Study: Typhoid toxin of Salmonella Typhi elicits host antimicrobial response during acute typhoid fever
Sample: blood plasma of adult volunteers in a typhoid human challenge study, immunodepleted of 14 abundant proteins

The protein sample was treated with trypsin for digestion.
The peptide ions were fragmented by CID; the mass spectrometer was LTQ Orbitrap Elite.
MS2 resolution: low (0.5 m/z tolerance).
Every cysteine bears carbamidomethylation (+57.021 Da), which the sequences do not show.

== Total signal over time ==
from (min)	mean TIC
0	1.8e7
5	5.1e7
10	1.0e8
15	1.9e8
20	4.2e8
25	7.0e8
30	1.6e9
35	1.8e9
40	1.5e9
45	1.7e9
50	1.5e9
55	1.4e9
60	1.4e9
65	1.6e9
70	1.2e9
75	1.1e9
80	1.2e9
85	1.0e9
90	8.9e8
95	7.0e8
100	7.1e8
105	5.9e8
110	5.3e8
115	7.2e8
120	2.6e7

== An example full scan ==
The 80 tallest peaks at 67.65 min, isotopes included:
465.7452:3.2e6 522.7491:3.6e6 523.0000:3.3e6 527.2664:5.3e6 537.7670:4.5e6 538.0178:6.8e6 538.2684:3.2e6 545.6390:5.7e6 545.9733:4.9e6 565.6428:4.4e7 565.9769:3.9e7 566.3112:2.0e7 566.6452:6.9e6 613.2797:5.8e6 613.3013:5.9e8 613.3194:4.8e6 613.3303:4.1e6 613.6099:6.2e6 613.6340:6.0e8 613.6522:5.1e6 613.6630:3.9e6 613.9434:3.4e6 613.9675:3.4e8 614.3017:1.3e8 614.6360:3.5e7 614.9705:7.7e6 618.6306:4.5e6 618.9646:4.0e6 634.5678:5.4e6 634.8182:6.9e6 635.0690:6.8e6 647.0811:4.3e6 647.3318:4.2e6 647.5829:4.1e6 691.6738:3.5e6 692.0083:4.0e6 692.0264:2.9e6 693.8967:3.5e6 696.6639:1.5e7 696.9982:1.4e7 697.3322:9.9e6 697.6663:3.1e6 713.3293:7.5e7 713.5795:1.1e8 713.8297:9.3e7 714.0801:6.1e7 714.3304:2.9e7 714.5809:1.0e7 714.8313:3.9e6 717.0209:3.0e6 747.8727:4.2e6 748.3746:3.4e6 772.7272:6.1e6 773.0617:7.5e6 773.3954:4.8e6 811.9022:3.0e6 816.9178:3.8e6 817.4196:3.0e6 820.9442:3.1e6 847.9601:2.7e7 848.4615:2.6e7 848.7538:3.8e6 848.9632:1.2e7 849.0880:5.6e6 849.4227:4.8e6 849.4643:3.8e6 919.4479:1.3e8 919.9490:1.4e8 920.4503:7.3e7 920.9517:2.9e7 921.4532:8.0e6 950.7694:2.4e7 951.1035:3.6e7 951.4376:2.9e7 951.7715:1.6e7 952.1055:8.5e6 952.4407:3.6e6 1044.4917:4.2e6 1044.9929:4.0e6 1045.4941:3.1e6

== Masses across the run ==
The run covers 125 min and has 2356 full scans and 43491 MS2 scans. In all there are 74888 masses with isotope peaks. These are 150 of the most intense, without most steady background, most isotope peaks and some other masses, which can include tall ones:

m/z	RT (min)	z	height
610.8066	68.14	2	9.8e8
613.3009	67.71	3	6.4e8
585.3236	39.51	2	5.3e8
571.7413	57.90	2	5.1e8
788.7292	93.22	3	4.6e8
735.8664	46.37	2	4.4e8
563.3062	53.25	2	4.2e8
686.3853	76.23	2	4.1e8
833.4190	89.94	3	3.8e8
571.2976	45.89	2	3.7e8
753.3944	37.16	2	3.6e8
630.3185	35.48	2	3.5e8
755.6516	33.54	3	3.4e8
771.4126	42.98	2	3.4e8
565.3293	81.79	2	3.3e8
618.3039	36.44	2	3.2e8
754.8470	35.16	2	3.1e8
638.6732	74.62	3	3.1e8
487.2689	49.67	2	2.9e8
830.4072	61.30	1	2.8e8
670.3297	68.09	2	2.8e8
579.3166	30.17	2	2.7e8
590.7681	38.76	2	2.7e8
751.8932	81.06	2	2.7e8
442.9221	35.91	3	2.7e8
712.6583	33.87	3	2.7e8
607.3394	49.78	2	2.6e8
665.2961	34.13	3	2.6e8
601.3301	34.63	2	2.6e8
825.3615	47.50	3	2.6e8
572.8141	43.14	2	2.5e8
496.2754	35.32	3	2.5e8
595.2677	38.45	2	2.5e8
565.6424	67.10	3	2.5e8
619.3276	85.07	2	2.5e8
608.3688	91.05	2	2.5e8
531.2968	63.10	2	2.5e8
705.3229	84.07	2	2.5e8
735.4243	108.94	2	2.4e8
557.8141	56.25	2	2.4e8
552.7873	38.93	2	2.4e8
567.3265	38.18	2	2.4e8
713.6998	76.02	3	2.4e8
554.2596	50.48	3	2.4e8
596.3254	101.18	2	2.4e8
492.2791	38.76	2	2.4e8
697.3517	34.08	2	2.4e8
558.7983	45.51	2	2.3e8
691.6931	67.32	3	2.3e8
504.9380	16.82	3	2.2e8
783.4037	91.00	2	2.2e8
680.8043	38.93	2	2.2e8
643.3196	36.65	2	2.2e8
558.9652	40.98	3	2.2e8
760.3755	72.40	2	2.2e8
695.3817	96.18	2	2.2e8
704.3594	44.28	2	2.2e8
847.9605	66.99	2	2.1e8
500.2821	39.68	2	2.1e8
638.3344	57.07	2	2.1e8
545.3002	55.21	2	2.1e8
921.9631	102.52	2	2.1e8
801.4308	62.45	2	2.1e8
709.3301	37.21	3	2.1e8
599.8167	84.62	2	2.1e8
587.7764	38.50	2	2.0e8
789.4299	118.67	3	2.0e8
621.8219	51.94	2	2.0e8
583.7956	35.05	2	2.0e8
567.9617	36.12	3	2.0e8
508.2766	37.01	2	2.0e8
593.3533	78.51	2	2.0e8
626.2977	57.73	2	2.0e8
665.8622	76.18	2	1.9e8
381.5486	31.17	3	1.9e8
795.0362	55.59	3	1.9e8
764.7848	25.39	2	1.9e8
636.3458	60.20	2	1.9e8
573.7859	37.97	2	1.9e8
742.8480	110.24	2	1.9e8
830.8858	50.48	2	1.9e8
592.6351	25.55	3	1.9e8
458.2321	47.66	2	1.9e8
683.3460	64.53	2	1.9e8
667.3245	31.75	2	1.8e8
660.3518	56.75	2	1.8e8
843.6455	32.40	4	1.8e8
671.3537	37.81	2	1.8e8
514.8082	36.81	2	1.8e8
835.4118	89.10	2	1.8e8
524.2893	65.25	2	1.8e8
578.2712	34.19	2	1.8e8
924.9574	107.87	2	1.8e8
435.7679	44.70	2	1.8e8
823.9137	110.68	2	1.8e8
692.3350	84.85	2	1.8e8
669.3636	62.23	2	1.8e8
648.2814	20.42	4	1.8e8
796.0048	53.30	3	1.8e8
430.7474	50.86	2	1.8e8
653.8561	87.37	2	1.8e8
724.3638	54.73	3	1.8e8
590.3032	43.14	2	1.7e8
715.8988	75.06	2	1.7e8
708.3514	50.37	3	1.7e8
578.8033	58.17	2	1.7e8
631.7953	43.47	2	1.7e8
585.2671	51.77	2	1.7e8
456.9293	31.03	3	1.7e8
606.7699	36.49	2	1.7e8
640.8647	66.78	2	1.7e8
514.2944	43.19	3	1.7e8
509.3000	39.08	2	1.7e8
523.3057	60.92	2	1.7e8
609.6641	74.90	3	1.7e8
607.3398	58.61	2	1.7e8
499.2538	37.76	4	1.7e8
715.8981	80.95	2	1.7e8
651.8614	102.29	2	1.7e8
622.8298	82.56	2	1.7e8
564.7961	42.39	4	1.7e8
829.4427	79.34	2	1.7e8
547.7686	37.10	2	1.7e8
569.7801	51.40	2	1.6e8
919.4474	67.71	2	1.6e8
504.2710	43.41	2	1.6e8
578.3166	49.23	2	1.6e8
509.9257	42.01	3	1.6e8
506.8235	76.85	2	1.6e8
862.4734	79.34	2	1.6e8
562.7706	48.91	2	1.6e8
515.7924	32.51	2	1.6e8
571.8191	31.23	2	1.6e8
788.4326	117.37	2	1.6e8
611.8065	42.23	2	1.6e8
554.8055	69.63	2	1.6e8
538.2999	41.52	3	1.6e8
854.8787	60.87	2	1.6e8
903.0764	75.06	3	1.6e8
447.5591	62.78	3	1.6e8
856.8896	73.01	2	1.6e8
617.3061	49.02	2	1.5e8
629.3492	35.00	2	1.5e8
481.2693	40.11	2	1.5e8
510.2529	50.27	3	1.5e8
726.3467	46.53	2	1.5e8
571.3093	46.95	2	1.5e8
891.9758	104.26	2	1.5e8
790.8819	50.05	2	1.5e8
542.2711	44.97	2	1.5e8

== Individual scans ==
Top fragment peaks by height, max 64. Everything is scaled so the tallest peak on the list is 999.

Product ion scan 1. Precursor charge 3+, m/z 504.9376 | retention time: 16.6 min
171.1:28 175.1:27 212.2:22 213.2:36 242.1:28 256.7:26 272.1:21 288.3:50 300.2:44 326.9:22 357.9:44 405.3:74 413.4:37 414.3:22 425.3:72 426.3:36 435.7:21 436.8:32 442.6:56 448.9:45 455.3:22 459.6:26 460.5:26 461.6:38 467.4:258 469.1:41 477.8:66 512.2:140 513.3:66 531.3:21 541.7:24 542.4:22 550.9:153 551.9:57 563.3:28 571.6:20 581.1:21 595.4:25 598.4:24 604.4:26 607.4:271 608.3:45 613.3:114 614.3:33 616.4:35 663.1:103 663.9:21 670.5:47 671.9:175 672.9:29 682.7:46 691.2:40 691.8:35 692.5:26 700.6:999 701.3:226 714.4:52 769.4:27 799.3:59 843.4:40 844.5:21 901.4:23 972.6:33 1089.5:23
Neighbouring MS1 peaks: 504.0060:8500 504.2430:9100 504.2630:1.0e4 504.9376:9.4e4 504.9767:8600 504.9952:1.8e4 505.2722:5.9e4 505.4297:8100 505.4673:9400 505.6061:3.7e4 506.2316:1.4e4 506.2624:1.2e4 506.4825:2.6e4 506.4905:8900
Plausible peptides:
1) IGEIKEETTSHLR (prob. 0.99)
Peak annotations:
mz,ion
171.1,b2
175.1,y1
272.1,a3
288.3,y2
300.2,b3
357.9,y6^2
425.3,y3
467.4,y12^3
512.2,y4
550.9,y9^2
595.4,y5-H2O
607.4,y10^2
613.3,y5 or b11^2
663.1,y11-H2O^2
670.5,b6
671.9,y11^2
700.6,y12^2
714.4,y6
843.4,y7
844.5,y7 13C
972.6,y8

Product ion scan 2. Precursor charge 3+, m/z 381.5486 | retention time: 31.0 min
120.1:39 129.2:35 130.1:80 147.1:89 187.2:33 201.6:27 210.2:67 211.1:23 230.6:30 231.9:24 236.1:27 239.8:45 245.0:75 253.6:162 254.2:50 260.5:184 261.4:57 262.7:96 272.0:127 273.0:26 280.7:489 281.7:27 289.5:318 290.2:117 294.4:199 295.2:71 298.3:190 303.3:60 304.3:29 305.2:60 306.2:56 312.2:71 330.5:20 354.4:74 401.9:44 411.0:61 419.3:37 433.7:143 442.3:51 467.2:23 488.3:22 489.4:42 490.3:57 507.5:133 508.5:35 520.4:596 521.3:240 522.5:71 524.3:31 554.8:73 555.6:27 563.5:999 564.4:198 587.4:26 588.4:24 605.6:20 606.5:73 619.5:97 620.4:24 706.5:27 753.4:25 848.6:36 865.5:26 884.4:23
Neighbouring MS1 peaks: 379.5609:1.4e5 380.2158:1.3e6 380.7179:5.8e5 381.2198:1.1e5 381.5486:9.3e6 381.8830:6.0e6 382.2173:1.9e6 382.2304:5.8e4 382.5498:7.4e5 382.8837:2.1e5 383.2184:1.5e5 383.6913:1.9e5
Plausible peptides:
1) QGHNSVFLIK (prob. 0.99)
Peak annotations:
mz,ion
120.1,Imm-F
129.2,y1-H2O
130.1,y1-NH3
147.1,y1
253.6,b5-H2O^2
260.5,y2 or y4^2
262.7,b5^2
305.2,b3-H2O
312.2,b6^2
411.0,y7^2
419.3,b4-H2O
433.7,b8-H2O^2 or b8-NH3^2
442.3,b8^2
520.4,y4
521.3,y4 13C
524.3,b5
619.5,y5
620.4,y5 13C
706.5,y6

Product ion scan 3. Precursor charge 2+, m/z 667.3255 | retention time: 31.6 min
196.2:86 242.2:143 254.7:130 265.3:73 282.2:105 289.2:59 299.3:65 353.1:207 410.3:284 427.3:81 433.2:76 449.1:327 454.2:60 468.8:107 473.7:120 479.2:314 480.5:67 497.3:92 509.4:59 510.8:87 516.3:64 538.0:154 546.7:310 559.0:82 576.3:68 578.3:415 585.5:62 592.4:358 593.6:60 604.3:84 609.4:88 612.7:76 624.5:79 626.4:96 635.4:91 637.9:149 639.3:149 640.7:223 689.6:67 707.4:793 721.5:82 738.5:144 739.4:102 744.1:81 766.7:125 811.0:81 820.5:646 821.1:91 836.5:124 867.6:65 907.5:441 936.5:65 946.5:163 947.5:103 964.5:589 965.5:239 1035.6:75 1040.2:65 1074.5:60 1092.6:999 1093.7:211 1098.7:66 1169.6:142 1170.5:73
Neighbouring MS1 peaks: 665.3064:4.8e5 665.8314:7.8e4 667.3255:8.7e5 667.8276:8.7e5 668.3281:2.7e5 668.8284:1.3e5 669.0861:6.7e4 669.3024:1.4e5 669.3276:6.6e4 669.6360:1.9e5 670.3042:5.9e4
Plausible peptides:
1) QLGAGSIEECAAK (prob. 0.99)
Peak annotations:
mz,ion
242.2,b2
282.2,b3-NH3
289.2,y3
299.3,b3
353.1,b4-NH3
410.3,b5-NH3
427.3,b5
449.1,y4
454.2,y8^2
497.3,b6-NH3
509.4,y10-H2O^2
538.0,y11-H2O^2
546.7,y11^2
578.3,y5
609.4,b7-H2O
707.4,y6
738.5,b8-H2O
820.5,y7
867.6,b9-H2O
907.5,y8
946.5,y9-H2O
964.5,y9
965.5,y9 13C
1035.6,y10
1074.5,y11-H2O
1092.6,y11
1093.7,y11 13C
1098.7,b11-H2O
1169.6,b12-H2O

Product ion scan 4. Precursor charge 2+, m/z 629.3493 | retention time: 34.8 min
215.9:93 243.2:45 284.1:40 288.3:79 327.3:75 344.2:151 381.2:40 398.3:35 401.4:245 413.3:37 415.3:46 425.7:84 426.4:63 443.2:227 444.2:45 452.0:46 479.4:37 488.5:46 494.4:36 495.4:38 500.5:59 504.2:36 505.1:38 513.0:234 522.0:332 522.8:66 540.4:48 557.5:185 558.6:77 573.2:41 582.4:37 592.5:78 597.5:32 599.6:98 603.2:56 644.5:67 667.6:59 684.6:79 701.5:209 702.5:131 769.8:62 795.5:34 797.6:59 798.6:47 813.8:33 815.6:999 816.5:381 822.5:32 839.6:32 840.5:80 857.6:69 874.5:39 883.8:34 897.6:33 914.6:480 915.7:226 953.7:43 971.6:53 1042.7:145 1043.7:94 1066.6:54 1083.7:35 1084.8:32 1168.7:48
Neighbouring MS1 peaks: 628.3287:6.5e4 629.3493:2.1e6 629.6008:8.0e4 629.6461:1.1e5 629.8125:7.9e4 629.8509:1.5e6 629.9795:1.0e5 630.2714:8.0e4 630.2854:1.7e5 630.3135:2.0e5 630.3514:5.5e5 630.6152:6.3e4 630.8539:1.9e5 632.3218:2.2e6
Plausible peptides:
1) TNQVNSGGVLLR (prob. 0.99)
Peak annotations:
mz,ion
215.9,b2
288.3,y2
327.3,b3-NH3
344.2,b3
401.4,y3
415.3,a4
426.4,b4-NH3
443.2,b4
444.2,b4 13C
500.5,y4
513.0,y10-H2O^2
522.0,y10^2
557.5,y5
558.6,y5 13C
597.5,y6-NH3
644.5,b6
701.5,y7
797.6,y8-H2O
815.6,y8
816.5,y8 13C
839.6,b9-H2O
840.5,b9-NH3
857.6,b9
897.6,y9-NH3
914.6,y9
915.7,y9 13C
953.7,b10-NH3
1042.7,y10
1043.7,y10 13C
1066.6,b11-NH3
1083.7,b11

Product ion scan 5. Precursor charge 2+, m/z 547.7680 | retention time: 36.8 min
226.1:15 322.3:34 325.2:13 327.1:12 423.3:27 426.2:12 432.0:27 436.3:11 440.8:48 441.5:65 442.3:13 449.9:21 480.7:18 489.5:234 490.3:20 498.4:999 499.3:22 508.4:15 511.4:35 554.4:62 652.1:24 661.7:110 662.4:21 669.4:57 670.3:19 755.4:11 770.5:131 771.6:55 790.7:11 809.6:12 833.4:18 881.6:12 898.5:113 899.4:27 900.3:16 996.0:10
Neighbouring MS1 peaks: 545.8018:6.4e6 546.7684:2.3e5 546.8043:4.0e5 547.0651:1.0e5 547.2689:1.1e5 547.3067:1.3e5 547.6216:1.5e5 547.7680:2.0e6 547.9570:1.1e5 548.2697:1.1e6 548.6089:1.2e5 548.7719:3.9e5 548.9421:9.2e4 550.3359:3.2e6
Plausible peptides:
1) VPQTDMTFR (prob. 0.99)
Peak annotations:
mz,ion
322.3,y2
423.3,y3
440.8,y7-H2O^2
449.9,y7^2
489.5,y8-H2O^2
498.4,y8^2
554.4,y4
669.4,y5
670.3,y5 13C
770.5,y6
771.6,y6 13C
898.5,y7
899.4,y7 13C

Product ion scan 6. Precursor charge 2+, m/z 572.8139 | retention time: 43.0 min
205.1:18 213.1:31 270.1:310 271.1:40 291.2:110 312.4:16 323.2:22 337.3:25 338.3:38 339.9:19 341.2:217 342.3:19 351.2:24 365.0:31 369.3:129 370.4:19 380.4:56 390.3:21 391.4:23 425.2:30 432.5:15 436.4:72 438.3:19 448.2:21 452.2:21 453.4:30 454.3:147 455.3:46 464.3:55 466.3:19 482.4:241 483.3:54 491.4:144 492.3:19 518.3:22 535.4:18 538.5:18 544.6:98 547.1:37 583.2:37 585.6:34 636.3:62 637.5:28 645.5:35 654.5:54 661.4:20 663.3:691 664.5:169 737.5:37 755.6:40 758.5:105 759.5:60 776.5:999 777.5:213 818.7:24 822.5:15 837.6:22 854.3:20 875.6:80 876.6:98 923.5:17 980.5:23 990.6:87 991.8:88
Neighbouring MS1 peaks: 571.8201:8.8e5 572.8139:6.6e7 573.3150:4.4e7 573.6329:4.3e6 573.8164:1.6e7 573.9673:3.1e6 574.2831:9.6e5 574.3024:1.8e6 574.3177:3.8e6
Plausible peptides:
1) GPDVLTATVSGK (prob. 0.99)
Peak annotations:
mz,ion
270.1,b3
291.2,y3
341.2,a4
351.2,b4-H2O
369.3,b4
370.4,b4 13C
390.3,y4
454.3,a5
464.3,b5-H2O
482.4,b5
483.3,b5 13C
491.4,y5
492.3,y5 13C
544.6,y11^2
636.3,b7-H2O
637.5,b7-H2O 13C
654.5,b7
663.3,y7
664.5,y7 13C
737.5,b8-H2O
758.5,y8-H2O
776.5,y8
777.5,y8 13C
875.6,y9
923.5,b10-H2O
980.5,b11-H2O
990.6,y10

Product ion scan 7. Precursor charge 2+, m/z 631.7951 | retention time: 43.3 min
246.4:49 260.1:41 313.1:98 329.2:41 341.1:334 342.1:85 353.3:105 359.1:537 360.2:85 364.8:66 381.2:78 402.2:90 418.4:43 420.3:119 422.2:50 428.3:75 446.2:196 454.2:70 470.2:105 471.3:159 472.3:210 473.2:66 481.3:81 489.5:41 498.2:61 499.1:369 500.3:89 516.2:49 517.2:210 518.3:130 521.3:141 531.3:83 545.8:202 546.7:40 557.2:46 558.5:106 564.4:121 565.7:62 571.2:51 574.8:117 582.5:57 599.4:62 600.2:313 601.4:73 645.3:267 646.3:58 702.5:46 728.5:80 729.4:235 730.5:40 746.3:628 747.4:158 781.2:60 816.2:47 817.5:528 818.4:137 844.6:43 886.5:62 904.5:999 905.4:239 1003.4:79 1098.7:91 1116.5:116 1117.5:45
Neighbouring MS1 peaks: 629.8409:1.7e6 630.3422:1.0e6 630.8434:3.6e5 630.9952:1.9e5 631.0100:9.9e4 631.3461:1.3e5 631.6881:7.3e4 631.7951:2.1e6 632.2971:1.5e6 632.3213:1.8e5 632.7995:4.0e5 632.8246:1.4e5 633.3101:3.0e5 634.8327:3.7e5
Plausible peptides:
1) DGWSAQPTCIK (prob. 0.99)
Peak annotations:
mz,ion
260.1,y2
341.1,b3-H2O
359.1,b3
360.2,b3 13C
402.2,y3-H2O
420.3,y3
428.3,b4-H2O
446.2,b4
499.1,b5-H2O
500.3,b5-H2O 13C
517.2,b5
521.3,y4
545.8,y9^2
645.3,b6
646.3,b6 13C
728.5,y6-H2O
729.4,y6-NH3
730.5,y6-NH3 13C
746.3,y6
747.4,y6 13C
817.5,y7
818.4,y7 13C
886.5,y8-H2O
904.5,y8
905.4,y8 13C
1003.4,b9
1116.5,b10
1117.5,b10 13C

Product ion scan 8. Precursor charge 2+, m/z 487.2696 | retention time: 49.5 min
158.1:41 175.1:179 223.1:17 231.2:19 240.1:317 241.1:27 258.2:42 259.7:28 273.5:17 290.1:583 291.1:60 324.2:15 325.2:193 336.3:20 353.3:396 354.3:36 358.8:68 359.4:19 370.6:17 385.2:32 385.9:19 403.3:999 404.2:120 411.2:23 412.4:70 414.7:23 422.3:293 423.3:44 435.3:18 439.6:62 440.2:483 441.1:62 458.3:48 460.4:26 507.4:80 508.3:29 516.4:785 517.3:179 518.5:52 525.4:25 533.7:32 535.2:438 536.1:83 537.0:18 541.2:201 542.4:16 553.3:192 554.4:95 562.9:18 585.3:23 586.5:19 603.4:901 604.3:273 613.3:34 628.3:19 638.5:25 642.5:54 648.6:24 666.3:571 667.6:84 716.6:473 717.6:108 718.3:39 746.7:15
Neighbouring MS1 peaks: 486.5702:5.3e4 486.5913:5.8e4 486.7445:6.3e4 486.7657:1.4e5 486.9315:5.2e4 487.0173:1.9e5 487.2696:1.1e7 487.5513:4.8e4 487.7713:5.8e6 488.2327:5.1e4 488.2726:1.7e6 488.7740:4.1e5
Plausible peptides:
1) EQLSLLDR (prob. 0.99)
Peak annotations:
mz,ion
158.1,y1-NH3
175.1,y1
240.1,b2-H2O
258.2,b2
290.1,y2
353.3,b3-H2O
358.8,y6^2
385.2,y3-H2O
403.3,y3
404.2,y3 13C
440.2,b4-H2O
441.1,b4-H2O 13C
458.3,b4
516.4,y4
517.3,y4 13C
553.3,b5-H2O
585.3,y5-H2O
603.4,y5
604.3,y5 13C
716.6,y6
717.6,y6 13C

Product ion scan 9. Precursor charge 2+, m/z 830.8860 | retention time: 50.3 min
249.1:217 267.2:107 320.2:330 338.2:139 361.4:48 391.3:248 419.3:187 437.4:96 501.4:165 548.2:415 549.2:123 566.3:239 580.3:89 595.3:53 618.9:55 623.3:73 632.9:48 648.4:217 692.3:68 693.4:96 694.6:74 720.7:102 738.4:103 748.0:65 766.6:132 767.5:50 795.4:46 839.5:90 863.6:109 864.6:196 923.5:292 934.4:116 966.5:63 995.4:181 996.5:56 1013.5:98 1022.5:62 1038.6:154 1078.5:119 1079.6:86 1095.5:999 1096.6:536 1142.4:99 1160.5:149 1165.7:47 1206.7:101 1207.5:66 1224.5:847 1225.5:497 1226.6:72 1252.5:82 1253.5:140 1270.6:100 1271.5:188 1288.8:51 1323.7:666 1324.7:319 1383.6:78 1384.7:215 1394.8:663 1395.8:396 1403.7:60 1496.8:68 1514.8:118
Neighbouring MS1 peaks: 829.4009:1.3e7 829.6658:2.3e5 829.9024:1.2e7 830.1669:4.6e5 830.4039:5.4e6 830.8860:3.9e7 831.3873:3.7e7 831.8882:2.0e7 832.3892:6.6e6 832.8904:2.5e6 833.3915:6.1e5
Plausible peptides:
1) EHAVEGDCDFQLLK (prob. 0.99)
Peak annotations:
mz,ion
249.1,b2-H2O
267.2,b2
320.2,b3-H2O
338.2,b3
419.3,b4-H2O
437.4,b4
501.4,y4
548.2,y9^2 or b5-H2O
566.3,b5
595.3,a6
623.3,b6
648.4,y5
738.4,b7
766.6,y13^2
923.5,y7
995.4,b9-H2O
996.5,b9-H2O 13C
1013.5,b9
1038.6,y8
1078.5,y9-NH3
1079.6,y9-NH3 13C
1095.5,y9
1096.6,y9 13C
1142.4,b10-H2O
1160.5,b10
1206.7,y10-H2O
1224.5,y10
1225.5,y10 13C
1270.6,b11-H2O
1271.5,b11-NH3
1323.7,y11
1324.7,y11 13C
1383.6,b12-H2O
1384.7,b12-NH3
1394.8,y12
1395.8,y12 13C
1496.8,b13-H2O
1514.8,b13 or y13-NH3

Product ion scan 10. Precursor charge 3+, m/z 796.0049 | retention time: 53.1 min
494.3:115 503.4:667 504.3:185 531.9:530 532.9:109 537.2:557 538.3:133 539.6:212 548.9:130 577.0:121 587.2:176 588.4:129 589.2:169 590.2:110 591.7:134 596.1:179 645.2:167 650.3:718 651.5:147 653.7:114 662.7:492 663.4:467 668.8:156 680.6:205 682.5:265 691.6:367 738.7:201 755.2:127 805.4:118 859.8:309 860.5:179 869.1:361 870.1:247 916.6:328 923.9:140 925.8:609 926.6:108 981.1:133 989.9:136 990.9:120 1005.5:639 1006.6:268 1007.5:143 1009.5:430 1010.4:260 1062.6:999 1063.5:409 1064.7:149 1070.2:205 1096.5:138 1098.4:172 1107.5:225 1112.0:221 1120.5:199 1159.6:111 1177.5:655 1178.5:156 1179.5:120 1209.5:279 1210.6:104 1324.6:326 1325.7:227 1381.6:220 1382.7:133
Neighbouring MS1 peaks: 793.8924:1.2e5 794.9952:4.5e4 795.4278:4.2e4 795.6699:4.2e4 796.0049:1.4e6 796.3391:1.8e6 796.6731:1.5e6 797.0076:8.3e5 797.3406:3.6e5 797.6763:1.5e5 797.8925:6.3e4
Plausible peptides:
1) ATFGCHDGYSLDGPEEIECTK (prob. 0.99)
Peak annotations:
mz,ion
503.4,y8^2
531.9,y9^2
537.2,b5 or y4
548.9,b10^2
589.2,y10^2
650.3,y5
651.5,y5 13C
662.7,b12^2
682.5,b13-H2O^2
691.6,b13^2
869.1,b16^2
916.6,b17-H2O^2 or y16-H2O^2
925.8,y16^2 or b17^2
981.1,b18-H2O^2
989.9,b18^2
1005.5,y8
1006.6,y8 13C
1009.5,b9
1010.4,b9 13C
1062.6,y9
1063.5,y9 13C
1070.2,b19^2
1096.5,b10
1107.5,y19^2
1120.5,b20^2
1177.5,y10
1178.5,y10 13C
1209.5,b11
1210.6,b11 13C
1324.6,b12
1325.7,b12 13C
1381.6,b13
1382.7,b13 13C

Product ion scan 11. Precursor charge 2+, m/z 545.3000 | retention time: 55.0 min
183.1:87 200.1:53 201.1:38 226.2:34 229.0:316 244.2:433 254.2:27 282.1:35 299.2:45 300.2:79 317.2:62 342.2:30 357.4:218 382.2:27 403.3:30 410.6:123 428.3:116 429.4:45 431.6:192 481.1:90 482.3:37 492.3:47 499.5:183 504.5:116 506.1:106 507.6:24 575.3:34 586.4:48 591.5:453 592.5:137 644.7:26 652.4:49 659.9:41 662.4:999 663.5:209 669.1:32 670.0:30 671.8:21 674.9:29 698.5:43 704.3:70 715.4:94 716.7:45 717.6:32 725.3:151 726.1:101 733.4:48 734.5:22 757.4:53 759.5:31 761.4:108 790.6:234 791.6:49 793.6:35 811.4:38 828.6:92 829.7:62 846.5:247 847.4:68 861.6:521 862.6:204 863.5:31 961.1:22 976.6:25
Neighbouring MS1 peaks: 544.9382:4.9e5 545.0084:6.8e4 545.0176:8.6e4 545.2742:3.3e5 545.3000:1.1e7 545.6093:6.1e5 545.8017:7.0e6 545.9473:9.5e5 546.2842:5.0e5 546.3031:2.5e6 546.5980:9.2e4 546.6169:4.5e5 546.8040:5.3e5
Plausible peptides:
1) LDAQASFLPK (prob. 0.99)
Peak annotations:
mz,ion
226.2,y2-H2O
229.0,b2
244.2,y2
282.1,b3-H2O
300.2,b3
357.4,y3
428.3,b4
429.4,b4 13C
431.6,y8^2
499.5,b5
504.5,y4
586.4,b6
591.5,y5
592.5,y5 13C
662.4,y6
663.5,y6 13C
715.4,b7-H2O
733.4,b7
734.5,b7 13C
790.6,y7
791.6,y7 13C
828.6,b8-H2O
829.7,b8-H2O 13C
846.5,b8
847.4,b8 13C
861.6,y8
862.6,y8 13C
976.6,y9

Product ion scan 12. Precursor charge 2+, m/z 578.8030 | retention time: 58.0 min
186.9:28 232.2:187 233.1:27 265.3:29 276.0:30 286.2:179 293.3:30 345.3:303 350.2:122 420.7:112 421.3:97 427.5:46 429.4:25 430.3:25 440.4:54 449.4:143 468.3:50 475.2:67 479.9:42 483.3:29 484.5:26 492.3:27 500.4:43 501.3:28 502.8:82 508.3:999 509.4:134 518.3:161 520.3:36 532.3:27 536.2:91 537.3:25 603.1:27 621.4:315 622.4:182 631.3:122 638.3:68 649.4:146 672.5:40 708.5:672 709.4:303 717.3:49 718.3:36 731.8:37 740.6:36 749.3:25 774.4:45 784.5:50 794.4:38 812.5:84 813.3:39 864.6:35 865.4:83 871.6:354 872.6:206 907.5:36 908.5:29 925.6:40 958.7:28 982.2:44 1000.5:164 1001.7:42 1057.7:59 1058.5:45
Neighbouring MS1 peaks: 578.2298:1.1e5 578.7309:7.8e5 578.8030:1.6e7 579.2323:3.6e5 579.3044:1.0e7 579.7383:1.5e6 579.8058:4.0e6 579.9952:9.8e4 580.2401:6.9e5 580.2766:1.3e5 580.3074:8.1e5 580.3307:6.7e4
Plausible peptides:
1) VGEYSLYIGR (prob. 0.99)
Peak annotations:
mz,ion
232.2,y2
286.2,b3
345.3,y3
421.3,a4
449.4,b4
508.3,y4
509.4,y4 13C
518.3,b5-H2O
536.2,b5
537.3,b5 13C
621.4,y5
631.3,b6-H2O
649.4,b6
708.5,y6
709.4,y6 13C
784.5,a7
794.4,b7-H2O
812.5,b7
871.6,y7
872.6,y7 13C
907.5,b8-H2O
925.6,b8
1000.5,y8
1001.7,y8 13C
1057.7,y9

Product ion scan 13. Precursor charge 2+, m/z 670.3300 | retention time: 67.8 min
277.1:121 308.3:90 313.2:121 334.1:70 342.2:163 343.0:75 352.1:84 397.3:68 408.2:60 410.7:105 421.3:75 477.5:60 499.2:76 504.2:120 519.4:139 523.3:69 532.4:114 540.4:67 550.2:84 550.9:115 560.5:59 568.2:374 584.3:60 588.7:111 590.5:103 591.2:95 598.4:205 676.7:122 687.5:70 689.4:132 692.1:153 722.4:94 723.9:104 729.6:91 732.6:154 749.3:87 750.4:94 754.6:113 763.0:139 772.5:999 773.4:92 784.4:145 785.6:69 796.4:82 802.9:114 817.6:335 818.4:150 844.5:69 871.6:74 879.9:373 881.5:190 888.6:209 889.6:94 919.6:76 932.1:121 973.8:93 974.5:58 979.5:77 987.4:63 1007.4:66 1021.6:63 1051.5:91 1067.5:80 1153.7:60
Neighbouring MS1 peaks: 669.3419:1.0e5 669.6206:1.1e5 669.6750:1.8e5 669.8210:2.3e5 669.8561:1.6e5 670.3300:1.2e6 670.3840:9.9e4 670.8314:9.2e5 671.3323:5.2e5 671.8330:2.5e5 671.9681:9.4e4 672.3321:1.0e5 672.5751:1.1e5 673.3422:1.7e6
Plausible peptides:
1) GSFEFPVGDAVSK (prob. 0.90)
Peak annotations:
mz,ion
421.3,b4
519.4,y5
540.4,a5
550.2,b5-H2O
568.2,b5
598.4,y11^2
772.5,y8
773.4,y8 13C
919.6,y9
979.5,a10
1007.4,b10

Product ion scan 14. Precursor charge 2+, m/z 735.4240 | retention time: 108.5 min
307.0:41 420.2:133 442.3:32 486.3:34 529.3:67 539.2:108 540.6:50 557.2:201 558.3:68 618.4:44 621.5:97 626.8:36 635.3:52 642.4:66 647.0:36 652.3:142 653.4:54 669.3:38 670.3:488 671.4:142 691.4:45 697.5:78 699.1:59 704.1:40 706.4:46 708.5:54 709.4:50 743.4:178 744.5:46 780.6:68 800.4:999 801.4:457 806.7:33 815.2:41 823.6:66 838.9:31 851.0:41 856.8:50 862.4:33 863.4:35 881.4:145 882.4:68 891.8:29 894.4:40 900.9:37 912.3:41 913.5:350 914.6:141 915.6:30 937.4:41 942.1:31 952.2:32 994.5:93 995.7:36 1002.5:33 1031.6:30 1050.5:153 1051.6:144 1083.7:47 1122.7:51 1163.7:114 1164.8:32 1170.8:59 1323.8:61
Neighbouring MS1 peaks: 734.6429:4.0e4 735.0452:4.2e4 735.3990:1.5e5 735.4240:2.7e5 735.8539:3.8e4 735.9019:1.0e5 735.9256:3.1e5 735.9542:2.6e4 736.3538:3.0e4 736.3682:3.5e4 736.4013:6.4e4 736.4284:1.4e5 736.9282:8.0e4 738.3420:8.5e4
Plausible peptides:
1) DIASGLIGPLIICK (prob. 0.99)
Peak annotations:
mz,ion
307.0,y2
420.2,y3
529.3,a6
539.2,b6-H2O
557.2,b6
558.3,b6 13C
621.5,y12^2
652.3,b7-H2O
653.4,b7-H2O 13C
670.3,b7
671.4,b7 13C
743.4,y6
744.5,y6 13C
800.4,y7
801.4,y7 13C
913.5,y8
914.6,y8 13C
937.4,b10
1050.5,b11
1083.7,y10
1163.7,b12
1164.8,b12 13C
1323.8,b13

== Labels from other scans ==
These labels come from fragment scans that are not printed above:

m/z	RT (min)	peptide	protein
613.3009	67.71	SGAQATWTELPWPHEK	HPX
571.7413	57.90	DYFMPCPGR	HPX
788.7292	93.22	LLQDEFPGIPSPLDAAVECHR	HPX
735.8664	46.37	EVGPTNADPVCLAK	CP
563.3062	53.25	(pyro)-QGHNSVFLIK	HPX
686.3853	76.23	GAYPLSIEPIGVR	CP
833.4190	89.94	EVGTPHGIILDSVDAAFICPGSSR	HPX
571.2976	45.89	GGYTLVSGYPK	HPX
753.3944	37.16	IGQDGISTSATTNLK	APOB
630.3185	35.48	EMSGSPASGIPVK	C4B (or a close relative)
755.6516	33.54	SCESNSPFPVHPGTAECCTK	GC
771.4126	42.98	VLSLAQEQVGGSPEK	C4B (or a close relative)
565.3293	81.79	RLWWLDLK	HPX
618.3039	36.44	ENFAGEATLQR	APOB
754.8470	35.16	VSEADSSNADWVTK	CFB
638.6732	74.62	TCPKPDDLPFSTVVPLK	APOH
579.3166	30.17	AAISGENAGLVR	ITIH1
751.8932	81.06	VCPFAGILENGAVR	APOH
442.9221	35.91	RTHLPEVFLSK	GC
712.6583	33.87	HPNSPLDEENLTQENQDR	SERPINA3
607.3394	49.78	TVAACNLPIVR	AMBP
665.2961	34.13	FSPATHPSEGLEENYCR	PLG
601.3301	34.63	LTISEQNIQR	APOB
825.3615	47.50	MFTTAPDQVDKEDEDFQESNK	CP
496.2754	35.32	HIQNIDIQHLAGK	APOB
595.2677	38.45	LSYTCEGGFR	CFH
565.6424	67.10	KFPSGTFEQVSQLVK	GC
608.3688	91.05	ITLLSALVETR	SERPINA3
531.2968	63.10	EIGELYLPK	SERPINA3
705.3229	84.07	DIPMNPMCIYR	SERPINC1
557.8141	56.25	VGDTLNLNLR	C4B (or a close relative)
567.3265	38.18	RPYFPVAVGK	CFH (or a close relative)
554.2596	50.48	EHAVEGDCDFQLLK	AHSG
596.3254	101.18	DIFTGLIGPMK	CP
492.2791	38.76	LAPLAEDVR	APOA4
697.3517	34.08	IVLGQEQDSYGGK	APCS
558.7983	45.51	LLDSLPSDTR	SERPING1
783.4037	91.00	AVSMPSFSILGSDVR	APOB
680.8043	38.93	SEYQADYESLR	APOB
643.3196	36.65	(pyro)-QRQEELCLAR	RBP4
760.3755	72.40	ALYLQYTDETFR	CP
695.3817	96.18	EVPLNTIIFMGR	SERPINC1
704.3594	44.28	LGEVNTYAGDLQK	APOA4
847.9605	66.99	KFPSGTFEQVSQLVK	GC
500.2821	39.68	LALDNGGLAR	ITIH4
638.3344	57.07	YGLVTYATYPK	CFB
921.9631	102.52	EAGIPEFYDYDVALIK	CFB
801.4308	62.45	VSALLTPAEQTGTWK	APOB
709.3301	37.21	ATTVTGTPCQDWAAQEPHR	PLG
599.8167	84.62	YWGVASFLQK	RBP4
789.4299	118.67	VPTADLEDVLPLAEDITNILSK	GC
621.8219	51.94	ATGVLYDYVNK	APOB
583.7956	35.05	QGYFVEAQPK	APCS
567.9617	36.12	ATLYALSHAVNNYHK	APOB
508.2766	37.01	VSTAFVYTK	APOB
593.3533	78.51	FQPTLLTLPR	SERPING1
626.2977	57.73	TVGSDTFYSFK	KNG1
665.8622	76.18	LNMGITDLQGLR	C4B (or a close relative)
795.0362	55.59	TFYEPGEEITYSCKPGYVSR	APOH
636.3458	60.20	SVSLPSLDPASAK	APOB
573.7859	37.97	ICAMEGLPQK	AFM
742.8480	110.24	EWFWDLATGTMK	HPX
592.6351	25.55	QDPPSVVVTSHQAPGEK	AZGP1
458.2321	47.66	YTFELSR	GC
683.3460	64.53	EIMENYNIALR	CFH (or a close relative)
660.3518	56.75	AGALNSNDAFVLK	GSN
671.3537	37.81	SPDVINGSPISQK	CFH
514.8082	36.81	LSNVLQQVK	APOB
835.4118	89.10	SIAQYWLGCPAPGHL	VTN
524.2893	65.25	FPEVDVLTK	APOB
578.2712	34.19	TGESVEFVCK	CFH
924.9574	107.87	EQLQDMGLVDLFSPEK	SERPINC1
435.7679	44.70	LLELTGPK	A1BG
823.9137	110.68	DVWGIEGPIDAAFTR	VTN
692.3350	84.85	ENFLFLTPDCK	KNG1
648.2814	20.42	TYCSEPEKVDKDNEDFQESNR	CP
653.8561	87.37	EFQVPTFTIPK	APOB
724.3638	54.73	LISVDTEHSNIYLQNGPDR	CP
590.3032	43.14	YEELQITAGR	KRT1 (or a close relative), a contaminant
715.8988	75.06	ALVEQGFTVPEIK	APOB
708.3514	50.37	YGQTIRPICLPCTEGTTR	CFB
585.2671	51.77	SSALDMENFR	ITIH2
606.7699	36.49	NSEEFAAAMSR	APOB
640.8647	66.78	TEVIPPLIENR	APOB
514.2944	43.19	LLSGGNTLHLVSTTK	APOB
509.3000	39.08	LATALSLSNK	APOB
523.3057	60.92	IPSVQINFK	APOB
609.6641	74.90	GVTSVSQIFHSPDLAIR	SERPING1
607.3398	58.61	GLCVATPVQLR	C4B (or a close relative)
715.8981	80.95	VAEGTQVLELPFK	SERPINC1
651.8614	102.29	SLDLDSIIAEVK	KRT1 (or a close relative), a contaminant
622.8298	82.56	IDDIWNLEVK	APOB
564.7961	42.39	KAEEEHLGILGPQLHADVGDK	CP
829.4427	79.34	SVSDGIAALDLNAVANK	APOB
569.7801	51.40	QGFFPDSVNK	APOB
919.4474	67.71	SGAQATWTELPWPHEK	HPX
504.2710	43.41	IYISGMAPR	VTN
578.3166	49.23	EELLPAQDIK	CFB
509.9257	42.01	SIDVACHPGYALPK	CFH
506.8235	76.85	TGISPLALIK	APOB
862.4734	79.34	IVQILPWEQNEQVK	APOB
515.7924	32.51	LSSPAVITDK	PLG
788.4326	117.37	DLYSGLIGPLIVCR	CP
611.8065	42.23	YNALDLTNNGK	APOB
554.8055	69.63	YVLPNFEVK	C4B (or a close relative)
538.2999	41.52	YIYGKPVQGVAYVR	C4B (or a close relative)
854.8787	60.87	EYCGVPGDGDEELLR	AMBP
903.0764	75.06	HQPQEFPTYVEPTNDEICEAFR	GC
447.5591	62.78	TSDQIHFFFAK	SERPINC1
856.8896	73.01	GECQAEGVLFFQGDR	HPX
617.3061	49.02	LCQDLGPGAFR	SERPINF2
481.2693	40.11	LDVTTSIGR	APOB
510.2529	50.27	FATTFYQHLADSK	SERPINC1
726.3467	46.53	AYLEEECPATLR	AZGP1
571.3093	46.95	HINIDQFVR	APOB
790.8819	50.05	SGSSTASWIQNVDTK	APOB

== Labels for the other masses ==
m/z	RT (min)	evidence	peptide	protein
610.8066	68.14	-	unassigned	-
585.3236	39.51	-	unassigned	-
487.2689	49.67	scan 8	EQLSLLDR	SERPINA3
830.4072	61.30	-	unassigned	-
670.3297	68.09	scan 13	GSFEFPVGDAVSK	C4B (or a close relative)
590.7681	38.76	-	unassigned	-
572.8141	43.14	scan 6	GPDVLTATVSGK	ITIH4
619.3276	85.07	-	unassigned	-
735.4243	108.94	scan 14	DIASGLIGPLIICK	CP
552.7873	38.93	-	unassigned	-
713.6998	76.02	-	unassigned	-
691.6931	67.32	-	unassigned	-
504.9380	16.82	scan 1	IGEIKEETTSHLR	a variant or close relative of KNG1
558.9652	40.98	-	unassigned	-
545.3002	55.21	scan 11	LDAQASFLPK	ITIH1
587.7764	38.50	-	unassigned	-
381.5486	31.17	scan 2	QGHNSVFLIK	HPX
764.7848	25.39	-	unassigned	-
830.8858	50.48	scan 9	EHAVEGDCDFQLLK	AHSG
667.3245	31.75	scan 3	QLGAGSIEECAAK	PLG
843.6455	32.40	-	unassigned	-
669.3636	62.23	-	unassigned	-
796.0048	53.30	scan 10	ATFGCHDGYSLDGPEEIECTK	APOH
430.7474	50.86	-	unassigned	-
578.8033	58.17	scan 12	VGEYSLYIGR	APCS
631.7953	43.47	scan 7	DGWSAQPTCIK	CFH
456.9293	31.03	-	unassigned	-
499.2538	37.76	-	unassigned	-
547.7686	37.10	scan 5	VPQTDMTFR	APOB
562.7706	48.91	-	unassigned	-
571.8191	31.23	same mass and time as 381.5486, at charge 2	QGHNSVFLIK	HPX
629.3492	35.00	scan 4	TNQVNSGGVLLR	C1QC
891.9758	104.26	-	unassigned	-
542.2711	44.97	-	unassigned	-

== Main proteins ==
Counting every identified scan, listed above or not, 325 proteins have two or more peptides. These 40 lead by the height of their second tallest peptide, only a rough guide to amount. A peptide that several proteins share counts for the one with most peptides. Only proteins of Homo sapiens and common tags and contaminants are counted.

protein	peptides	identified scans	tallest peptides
Hemopexin (HPX, P02790)	70	368	6.4e8 5.5e8 5.1e8
Ceruloplasmin (CP, P00450)	103	403	4.4e8 4.1e8 2.6e8
Complement C4-B (C4B, P0C0L5)	132	372	3.5e8 3.4e8 2.8e8
Apolipoprotein B-100 (APOB, P04114)	349	1151	3.6e8 3.2e8 2.6e8
Vitamin D-binding protein (GC, P02774)	59	212	3.4e8 2.7e8 2.5e8
Alpha-1-antichymotrypsin (SERPINA3, P01011)	38	179	2.9e8 2.7e8 2.5e8
Beta-2-glycoprotein 1 (APOH, P02749)	33	116	3.1e8 2.7e8 1.9e8
Complement factor H (CFH, P08603)	88	395	2.5e8 2.4e8 2.1e8
Apolipoprotein A-IV (APOA4, P06727)	41	96	2.4e8 2.3e8 2.2e8
Antithrombin-III (SERPINC1, P01008)	44	252	2.5e8 2.2e8 1.8e8
Alpha-2-HS-glycoprotein (AHSG, P02765)	21	102	2.4e8 2.2e8 1.4e8
Alpha-1B-glycoprotein (A1BG, P04217)	27	71	2.7e8 2.2e8 1.8e8
Plasminogen (PLG, P00747)	84	220	2.6e8 2.1e8 1.8e8
Inter-alpha-trypsin inhibitor heavy chain H1 (ITIH1, P19827)	52	218	2.7e8 2.1e8 1.5e8
Inter-alpha-trypsin inhibitor heavy chain H4 (ITIH4, Q14624)	62	180	2.5e8 2.1e8 1.4e8
Complement factor B (CFB, P00751)	49	101	3.1e8 2.1e8 2.1e8
Retinol-binding protein 4 (RBP4, P02753)	14	86	2.2e8 2.1e8 1.5e8
Kininogen-1 (KNG1, P01042)	33	113	2.2e8 2.0e8 1.8e8
Plasma protease C1 inhibitor (SERPING1, P05155)	23	67	2.3e8 2.0e8 1.7e8
Serum amyloid P-component (APCS, P02743)	10	17	2.4e8 2.0e8 1.7e8
Prothrombin (F2, P00734)	54	191	1.9e8 1.8e8 1.5e8
Vitronectin (VTN, P04004)	26	61	2.7e8 1.8e8 1.8e8
Inter-alpha-trypsin inhibitor heavy chain H2 (ITIH2, P19823)	49	149	3.0e8 1.7e8 1.4e8
Keratin, type II cytoskeletal 1 (KRT1, P04264), a common contaminant	44	95	3.0e8 1.7e8 1.7e8
Protein AMBP (AMBP, P02760)	23	68	2.6e8 1.6e8 7.2e7
Zinc-alpha-2-glycoprotein (AZGP1, P25311)	25	66	1.9e8 1.5e8 1.2e8
Afamin (AFM, P43652)	37	80	1.9e8 1.4e8 9.4e7
Keratin, type I cytoskeletal 10 (KRT10, P13645), a common contaminant	34	81	3.4e8 1.3e8 1.1e8
Angiotensinogen (AGT, P01019)	22	50	2.0e8 1.2e8 1.1e8
Complement C1q subcomponent subunit C (C1QC, P02747)	7	18	1.5e8 1.2e8 1.1e8
Heparin cofactor 2 (SERPIND1, P05546)	25	65	2.0e8 1.0e8 6.8e7
Clusterin (CLU, P10909)	18	52	1.3e8 9.4e7 8.5e7
Histidine-rich glycoprotein (HRG, P04196)	29	65	1.5e8 9.0e7 8.3e7
Gelsolin (GSN, P06396)	36	105	1.8e8 8.9e7 7.7e7
Complement C1q subcomponent subunit B (C1QB, P02746)	11	38	1.0e8 7.8e7 7.0e7
Apolipoprotein C-III (APOC3, P02656)	9	15	8.7e7 6.9e7 8.7e6
C4b-binding protein alpha chain (C4BPA, P04003)	27	56	6.6e7 6.4e7 5.0e7
Alpha-2-antiplasmin (SERPINF2, P08697)	24	55	1.5e8 6.4e7 5.4e7
Apolipoprotein E (APOE, P02649)	15	31	6.8e7 6.3e7 5.1e7
Complement factor I (CFI, P05156)	30	52	7.1e7 6.2e7 5.1e7